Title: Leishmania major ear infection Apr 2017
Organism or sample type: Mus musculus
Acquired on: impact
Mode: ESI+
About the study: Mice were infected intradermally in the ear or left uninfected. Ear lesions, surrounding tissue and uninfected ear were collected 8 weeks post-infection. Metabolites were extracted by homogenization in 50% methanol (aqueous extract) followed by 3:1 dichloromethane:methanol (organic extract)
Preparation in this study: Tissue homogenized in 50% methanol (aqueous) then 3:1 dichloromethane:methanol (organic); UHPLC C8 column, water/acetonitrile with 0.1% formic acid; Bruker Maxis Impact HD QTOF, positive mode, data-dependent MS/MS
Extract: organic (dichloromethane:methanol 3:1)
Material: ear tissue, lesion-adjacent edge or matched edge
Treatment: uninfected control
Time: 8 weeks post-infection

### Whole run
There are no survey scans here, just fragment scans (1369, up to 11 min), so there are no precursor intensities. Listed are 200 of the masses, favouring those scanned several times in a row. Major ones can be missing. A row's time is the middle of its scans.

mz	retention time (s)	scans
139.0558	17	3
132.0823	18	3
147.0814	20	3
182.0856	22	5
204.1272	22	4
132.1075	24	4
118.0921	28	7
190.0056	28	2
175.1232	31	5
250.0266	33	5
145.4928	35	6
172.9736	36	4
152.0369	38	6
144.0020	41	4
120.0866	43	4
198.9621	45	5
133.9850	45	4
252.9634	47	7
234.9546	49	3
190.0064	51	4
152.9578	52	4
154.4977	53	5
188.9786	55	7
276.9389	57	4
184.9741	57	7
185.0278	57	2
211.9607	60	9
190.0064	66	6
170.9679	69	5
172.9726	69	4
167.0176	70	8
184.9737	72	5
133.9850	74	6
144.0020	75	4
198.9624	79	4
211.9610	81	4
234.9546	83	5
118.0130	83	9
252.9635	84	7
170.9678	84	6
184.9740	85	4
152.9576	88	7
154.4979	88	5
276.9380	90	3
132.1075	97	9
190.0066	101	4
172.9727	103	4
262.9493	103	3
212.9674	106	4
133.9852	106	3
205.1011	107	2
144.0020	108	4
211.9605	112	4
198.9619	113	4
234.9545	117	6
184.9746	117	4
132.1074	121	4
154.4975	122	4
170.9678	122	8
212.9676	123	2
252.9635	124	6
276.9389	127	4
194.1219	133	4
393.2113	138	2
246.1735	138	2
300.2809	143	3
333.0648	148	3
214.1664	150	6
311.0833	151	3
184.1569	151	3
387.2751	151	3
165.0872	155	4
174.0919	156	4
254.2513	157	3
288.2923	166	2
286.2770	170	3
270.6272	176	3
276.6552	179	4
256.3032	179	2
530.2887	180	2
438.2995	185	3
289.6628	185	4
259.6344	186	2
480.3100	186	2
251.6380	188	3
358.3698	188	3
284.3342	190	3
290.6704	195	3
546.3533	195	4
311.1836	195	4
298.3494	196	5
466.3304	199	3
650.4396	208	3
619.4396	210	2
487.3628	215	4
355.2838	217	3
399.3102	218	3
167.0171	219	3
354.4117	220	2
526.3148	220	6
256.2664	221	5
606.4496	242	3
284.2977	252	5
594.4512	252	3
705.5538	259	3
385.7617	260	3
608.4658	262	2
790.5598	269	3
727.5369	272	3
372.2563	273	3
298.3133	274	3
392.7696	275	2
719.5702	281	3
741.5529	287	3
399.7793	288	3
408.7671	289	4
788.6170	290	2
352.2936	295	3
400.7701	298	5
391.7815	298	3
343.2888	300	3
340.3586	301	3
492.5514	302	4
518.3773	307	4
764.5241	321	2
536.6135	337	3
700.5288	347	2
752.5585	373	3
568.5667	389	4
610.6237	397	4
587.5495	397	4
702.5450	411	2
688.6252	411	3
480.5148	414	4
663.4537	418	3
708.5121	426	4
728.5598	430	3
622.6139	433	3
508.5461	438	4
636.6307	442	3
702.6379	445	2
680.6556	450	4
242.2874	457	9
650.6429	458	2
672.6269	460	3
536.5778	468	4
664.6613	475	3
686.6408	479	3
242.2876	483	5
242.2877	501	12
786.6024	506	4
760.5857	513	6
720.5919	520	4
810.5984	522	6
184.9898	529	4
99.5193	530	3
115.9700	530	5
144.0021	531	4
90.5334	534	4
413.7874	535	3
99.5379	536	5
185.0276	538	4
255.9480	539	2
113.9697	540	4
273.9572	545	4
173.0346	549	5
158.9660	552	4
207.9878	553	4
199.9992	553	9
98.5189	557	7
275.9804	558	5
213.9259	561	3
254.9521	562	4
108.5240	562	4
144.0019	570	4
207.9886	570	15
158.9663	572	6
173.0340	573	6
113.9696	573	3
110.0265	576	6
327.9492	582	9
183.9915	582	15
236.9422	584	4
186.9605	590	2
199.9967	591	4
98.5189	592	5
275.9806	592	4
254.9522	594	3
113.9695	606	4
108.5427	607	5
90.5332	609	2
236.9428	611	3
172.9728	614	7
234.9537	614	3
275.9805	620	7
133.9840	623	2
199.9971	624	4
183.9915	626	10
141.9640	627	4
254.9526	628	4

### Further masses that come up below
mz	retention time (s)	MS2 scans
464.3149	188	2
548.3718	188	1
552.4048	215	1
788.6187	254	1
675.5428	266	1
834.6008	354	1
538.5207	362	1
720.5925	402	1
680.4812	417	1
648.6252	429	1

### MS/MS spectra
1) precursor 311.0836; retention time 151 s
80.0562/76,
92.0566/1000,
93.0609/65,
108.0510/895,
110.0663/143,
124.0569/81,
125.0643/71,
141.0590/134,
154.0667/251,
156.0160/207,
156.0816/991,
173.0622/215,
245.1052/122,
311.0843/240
[M+H]+ of C12H14N4O4S, probably Sulfadimethoxine, COc1cc(NS(=O)(=O)c2ccc(N)cc2)nc(OC)n1.

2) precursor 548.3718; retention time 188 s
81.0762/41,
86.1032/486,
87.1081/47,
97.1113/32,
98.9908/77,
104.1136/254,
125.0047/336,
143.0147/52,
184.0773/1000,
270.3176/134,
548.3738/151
A weak lead: LPC 20:2, C28H54NO7P, [M+H]+.
Peaks: 184.0773 = C12H10NO+ | 270.3176 = C18H40N+ | 548.3738 = C28H55NO7P+ precursor

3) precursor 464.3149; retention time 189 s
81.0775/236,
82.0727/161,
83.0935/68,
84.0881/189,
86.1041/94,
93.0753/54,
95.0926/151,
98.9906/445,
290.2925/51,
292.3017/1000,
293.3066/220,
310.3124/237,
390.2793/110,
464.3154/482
Likely the lipid LPE O-18:2 (C23H46NO6P, [M+H]+).

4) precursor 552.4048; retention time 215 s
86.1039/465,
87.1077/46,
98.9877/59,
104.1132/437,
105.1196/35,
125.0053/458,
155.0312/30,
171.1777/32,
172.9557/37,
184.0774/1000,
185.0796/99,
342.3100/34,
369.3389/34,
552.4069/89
A weak lead: LPC 20:0, C28H58NO7P, [M+H]+. Much of the strong signal is not assigned to this ion.

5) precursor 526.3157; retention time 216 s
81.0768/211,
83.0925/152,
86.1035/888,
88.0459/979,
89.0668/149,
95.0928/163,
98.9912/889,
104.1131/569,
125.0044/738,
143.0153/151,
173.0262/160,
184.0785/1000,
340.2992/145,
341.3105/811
Likely formula C24H48NO9P ([M+H]+, ion C24H49NO9P+). Much of the strong signal is not assigned to this ion.

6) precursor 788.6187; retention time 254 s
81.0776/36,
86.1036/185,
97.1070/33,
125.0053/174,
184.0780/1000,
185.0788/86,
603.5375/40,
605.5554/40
Likely the lipid PC 36:1 (C44H86NO8P, [M+H]+). A better scan would help confirm this.
Peaks: 184.0780 = C12H10NO+ | 603.5375 = C39H71O4+ | 605.5554 = C39H73O4+

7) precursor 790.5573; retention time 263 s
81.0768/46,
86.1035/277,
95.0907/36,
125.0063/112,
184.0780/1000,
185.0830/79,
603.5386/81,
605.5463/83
Likely the lipid PC 34:2;O2 (C42H80NO10P, [M+H]+).
Peaks: 184.0780 = C12H10NO+ | 603.5386 = C39H71O4+

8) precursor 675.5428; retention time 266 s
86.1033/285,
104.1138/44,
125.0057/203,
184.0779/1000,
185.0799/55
Likely the lipid SM 32:1;O2 (C37H75N2O6P, [M+H]+). A better scan would help confirm this.
Peaks: 184.0779 = C12H10NO+

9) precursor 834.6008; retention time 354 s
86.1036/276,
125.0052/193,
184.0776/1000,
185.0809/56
Likely the lipid PC 40:6 (C48H84NO8P, [M+H]+). A better scan would help confirm this.
Peaks: 184.0776 = C12H10NO+

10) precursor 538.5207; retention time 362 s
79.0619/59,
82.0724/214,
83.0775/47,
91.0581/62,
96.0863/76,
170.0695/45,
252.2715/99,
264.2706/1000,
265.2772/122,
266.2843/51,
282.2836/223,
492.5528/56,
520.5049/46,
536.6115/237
Level 3: Cer 18:1;O2/16:0 | C34H67NO3 | [M+H]+. Double-bond positions are not determined.
Peaks: 252.2715 = C17H34N+ | 264.2706 = C18H34N+ | 266.2843 = C18H36N+

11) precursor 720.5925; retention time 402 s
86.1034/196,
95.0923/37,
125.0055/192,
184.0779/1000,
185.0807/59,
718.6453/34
Lipid PC O-32:0 (C40H82NO7P, [M+H]+); chains and positions are not fixed.
Peaks: 184.0779 = C12H10NO+

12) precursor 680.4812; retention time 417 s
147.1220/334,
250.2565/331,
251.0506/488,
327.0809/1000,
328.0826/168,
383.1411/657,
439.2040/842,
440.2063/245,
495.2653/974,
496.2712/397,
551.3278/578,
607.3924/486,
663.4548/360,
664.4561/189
Likely Tris(2,4-di-tert-butylphenyl)phosphate, CC(C)(C)c1ccc(OP(=O)(Oc2ccc(C(C)(C)C)cc2C(C)(C)C)Oc2ccc(C(C)(C)C)cc2C(C)(C)C)c(C(C)(C)C)c1 or a close isomer (C42H63O4P, [M+NH4]+).
Chance of each structure for C42H63O4P [M+NH4]+: 0.33 Tris(2,4-di-tert-butylphenyl)phosphate, CC(C)(C)c1ccc(OP(=O)(Oc2ccc(C(C)(C)C)cc2C(C)(C)C)Oc2ccc(C(C)(C)C)cc2C(C)(C)C)c(C(C)(C)C)c1 | 0.03 tris(3,4-ditert-butylphenyl) phosphate, CC(C)(C)c1ccc(OP(=O)(Oc2ccc(C(C)(C)C)c(C(C)(C)C)c2)Oc2ccc(C(C)(C)C)c(C(C)(C)C)c2)cc1C(C)(C)C | 0.64 not listed
Peaks: 383.1411 = C22H24O4P+ | 439.2040 = C26H32O4P+ | 495.2653 = C30H40O4P+ | 551.3278 = C34H48O4P+ | 607.3924 = C38H56O4P+ loss of C4H11N | 663.4548 = C42H64O4P+ loss of NH3 | 664.4561 = C41H63NO4P+ loss of CH4

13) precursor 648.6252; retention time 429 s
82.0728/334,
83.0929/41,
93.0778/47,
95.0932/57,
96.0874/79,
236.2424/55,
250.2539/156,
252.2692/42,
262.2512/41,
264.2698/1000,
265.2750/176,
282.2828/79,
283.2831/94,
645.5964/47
The fragments point to ceramide: Cer 18:1;O2/24:1, C42H81NO3, [M+H]+.
Peaks: 250.2539 = C17H32N+ | 252.2692 = C17H34N+ | 264.2698 = C18H34N+ | 282.2828 = C18H36NO+

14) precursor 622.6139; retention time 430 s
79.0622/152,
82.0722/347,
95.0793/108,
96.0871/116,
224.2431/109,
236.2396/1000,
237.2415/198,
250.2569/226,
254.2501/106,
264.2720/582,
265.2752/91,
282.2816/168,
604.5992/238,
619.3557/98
ceramide; Cer 40:1;O2; C40H79NO3; [M+H]+. Sum composition; the individual chains are not resolved.
Peaks: 236.2396 = C16H30N+ | 254.2501 = C16H32NO+ | 264.2720 = C18H34N+ | 282.2816 = C18H36NO+

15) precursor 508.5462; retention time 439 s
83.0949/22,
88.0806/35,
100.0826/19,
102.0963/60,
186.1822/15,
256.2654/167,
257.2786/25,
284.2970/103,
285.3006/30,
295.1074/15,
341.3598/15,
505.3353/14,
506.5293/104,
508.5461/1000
Likely formula C34H69NO ([M+H]+, ion C34H70NO+).

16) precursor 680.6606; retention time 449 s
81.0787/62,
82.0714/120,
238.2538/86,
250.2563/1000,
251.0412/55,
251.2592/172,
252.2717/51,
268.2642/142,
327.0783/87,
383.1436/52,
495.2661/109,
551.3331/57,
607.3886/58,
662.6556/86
Likely formula C43H85NO4 ([M+H]+, ion C43H86NO4+). Likely class: Sphingolipids.
Peaks: 238.2538 = C16H32N+ | 250.2563 = C17H32N+ | 252.2717 = C17H34N+ | 268.2642 = C17H34NO+

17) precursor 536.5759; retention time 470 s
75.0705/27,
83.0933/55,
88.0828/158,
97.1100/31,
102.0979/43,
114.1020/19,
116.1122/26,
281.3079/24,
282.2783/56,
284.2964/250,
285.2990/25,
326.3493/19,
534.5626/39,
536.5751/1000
Tentatively N-octadecyloctadecanamide, CCCCCCCCCCCCCCCCCCNC(=O)CCCCCCCCCCCCCCCCC or a related isomer (C36H73NO, [M+H]+).

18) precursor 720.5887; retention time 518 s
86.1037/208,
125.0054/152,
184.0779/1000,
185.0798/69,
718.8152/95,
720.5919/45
Likely formula C40H82NO7P ([M+H]+, ion C40H83NO7P+). A better scan would help confirm this.
Peaks: 184.0779 = C12H10NO+ | 720.5919 = C40H83NO7P+ precursor

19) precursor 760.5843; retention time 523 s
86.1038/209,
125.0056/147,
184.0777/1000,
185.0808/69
Likely formula C42H82NO8P ([M+H]+, ion C42H83NO8P+).
Peaks: 184.0777 = C12H10NO+

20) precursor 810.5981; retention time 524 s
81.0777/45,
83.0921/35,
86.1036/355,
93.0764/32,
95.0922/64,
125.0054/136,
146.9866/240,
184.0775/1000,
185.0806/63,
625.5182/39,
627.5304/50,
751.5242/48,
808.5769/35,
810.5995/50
Likely formula C46H84NO8P ([M+H]+, ion C46H85NO8P+).
Peaks: 184.0775 = C12H10NO+ | 751.5242 = C43H76O8P+ loss of C3H9N | 810.5995 = C46H85NO8P+ precursor

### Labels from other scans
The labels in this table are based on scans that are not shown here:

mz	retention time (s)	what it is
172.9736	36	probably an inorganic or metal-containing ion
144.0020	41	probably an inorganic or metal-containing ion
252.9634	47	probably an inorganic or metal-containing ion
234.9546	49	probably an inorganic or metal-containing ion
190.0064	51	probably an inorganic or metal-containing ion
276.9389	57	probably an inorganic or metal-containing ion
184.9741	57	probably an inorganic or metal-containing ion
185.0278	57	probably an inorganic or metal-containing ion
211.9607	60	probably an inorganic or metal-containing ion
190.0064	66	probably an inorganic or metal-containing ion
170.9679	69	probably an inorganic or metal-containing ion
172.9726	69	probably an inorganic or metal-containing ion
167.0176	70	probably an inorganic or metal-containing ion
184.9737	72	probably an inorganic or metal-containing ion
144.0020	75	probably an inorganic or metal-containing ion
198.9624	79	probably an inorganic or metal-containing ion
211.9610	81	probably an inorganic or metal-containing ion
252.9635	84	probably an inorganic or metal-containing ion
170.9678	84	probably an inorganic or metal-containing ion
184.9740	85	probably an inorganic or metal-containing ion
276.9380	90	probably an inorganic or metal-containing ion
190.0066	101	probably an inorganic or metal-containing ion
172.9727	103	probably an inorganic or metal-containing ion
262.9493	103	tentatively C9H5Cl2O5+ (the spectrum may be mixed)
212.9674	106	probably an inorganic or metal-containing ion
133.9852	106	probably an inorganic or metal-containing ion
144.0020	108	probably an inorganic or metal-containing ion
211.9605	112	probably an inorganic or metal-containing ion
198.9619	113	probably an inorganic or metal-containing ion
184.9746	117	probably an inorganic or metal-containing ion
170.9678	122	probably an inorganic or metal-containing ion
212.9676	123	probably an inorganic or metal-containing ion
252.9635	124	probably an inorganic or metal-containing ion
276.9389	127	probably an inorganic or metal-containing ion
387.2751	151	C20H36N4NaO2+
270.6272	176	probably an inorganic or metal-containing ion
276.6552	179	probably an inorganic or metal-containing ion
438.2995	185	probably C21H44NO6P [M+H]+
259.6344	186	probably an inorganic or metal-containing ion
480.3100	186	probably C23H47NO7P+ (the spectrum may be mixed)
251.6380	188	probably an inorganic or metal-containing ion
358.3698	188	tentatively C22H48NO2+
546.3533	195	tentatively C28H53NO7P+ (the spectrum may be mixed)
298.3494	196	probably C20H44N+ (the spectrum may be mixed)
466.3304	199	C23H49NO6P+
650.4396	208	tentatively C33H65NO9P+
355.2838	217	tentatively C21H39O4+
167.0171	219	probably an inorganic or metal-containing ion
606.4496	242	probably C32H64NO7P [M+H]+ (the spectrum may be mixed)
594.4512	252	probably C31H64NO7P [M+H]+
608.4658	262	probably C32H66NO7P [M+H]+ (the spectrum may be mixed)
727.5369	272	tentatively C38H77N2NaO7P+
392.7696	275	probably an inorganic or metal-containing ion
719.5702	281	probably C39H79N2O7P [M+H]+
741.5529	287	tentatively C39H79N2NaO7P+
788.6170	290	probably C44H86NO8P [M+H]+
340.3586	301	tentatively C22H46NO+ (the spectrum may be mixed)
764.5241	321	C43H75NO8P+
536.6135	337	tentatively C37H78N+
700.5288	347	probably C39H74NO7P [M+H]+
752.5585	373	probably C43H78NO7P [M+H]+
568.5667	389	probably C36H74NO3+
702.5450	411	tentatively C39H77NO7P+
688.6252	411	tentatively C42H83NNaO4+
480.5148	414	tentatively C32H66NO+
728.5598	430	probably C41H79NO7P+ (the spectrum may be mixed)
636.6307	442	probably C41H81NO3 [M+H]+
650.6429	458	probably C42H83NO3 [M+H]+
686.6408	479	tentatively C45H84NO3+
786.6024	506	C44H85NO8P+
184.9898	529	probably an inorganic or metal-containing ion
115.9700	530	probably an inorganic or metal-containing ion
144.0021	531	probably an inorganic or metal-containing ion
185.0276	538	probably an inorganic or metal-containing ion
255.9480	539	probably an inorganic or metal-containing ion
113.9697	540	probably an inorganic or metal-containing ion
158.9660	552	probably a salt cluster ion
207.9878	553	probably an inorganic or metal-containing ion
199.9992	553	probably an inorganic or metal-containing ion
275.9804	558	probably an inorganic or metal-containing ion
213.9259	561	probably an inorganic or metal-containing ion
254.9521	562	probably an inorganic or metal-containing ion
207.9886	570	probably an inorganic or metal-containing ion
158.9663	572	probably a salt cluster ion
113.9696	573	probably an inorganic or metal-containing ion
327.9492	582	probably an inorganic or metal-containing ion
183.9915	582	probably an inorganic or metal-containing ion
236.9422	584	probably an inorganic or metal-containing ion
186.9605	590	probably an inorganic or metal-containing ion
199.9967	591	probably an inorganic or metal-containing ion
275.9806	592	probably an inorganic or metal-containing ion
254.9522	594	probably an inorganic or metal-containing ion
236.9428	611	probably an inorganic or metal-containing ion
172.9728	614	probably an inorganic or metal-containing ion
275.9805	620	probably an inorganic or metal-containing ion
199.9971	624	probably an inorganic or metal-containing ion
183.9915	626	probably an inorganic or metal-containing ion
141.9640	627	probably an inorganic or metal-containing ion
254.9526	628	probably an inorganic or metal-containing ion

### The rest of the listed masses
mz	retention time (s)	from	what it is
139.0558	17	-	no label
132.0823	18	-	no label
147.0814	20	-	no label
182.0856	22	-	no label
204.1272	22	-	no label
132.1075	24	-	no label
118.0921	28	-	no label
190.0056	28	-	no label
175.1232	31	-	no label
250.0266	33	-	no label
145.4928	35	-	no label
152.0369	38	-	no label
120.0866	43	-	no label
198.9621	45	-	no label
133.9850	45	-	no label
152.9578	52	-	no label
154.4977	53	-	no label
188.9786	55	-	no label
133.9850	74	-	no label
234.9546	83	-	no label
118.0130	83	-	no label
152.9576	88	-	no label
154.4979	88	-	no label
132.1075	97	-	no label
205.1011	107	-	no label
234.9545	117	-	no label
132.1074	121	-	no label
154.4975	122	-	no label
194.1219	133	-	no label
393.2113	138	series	likely a PEG-type polymer or detergent, one of a series with steps of C2H4O
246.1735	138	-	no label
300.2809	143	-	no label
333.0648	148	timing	probably [M+Na]+ of the molecule that gives 311.0833 (likely Sulfadimethoxine), often an added standard
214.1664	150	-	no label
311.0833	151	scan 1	likely Sulfadimethoxine, C12H14N4O4S [M+H]+, often an added standard
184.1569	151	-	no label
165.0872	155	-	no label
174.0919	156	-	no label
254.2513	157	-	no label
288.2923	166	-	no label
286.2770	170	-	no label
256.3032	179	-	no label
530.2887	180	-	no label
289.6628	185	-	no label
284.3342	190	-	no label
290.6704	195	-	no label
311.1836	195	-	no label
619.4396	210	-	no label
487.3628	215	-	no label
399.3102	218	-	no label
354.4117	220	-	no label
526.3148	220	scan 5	probably C24H48NO9P [M+H]+ (the spectrum may be mixed)
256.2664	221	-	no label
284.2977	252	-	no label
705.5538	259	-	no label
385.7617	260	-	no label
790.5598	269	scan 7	likely PC 34:2;O2, C42H80NO10P [M+H]+
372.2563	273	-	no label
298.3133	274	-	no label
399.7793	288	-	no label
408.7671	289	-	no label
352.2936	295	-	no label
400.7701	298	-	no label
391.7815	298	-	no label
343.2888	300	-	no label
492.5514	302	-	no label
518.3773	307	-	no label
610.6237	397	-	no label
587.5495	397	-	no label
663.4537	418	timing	probably [M+H]+ of the molecule that gives 680.4812 (likely Tris(2,4-di-tert-butylphenyl)phosphate or an isomer), usually a lab contaminant
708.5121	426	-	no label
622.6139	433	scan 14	Cer 40:1;O2, C40H79NO3 [M+H]+
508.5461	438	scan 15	probably C34H69NO [M+H]+
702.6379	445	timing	probably [M+Na]+ of the molecule that gives 680.6556 (C43H85NO4)
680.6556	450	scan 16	probably C43H85NO4 [M+H]+
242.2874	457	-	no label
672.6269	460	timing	probably [M+Na]+ of the molecule that gives 650.6429 (C42H83NO3)
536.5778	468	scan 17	tentatively N-octadecyloctadecanamide or an isomer, C36H73NO [M+H]+, usually a lab contaminant
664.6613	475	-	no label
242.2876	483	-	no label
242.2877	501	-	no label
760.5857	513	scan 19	probably C42H82NO8P [M+H]+
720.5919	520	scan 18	probably C40H82NO7P [M+H]+
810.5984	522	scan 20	probably C46H84NO8P [M+H]+
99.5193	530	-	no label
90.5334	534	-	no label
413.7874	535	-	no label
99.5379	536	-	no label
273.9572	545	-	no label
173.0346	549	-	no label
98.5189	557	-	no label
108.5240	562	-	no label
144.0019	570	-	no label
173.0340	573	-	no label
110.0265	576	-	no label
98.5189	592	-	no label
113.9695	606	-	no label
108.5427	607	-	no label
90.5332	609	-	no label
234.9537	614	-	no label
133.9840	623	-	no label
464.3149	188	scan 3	likely LPE O-18:2, C23H46NO6P [M+H]+
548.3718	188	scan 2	tentatively LPC 20:2, C28H54NO7P [M+H]+
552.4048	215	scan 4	tentatively LPC 20:0, C28H58NO7P [M+H]+ (the spectrum may be mixed)
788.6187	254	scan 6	likely PC 36:1, C44H86NO8P [M+H]+
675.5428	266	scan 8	likely SM 32:1;O2, C37H75N2O6P [M+H]+
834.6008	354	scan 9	likely PC 40:6, C48H84NO8P [M+H]+
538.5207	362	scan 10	Cer 18:1;O2/16:0, C34H67NO3 [M+H]+
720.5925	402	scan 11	PC O-32:0, C40H82NO7P [M+H]+
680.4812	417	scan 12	likely Tris(2,4-di-tert-butylphenyl)phosphate or an isomer, C42H63O4P [M+NH4]+, usually a lab contaminant
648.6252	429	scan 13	Cer 18:1;O2/24:1, C42H81NO3 [M+H]+

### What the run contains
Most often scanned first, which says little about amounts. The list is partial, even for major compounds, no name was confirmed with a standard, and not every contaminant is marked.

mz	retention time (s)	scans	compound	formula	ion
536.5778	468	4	tentatively N-octadecyloctadecanamide or an isomer, usually a lab contaminant	C36H73NO	[M+H]+
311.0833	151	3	likely Sulfadimethoxine, often an added standard	C12H14N4O4S	[M+H]+
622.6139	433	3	Cer 40:1;O2	C40H79NO3	[M+H]+
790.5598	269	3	likely PC 34:2;O2	C42H80NO10P	[M+H]+
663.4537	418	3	likely Tris(2,4-di-tert-butylphenyl)phosphate or an isomer, usually a lab contaminant	C42H63O4P	probably [M+H]+
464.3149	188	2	likely LPE O-18:2	C23H46NO6P	[M+H]+
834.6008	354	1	likely PC 40:6	C48H84NO8P	[M+H]+
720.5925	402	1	PC O-32:0	C40H82NO7P	[M+H]+
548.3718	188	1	tentatively LPC 20:2	C28H54NO7P	[M+H]+
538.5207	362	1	Cer 18:1;O2/16:0	C34H67NO3	[M+H]+
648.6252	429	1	Cer 18:1;O2/24:1	C42H81NO3	[M+H]+
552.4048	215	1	tentatively LPC 20:0 (the spectrum may be mixed)	C28H58NO7P	[M+H]+
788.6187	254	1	likely PC 36:1	C44H86NO8P	[M+H]+
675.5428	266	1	likely SM 32:1;O2	C37H75N2O6P	[M+H]+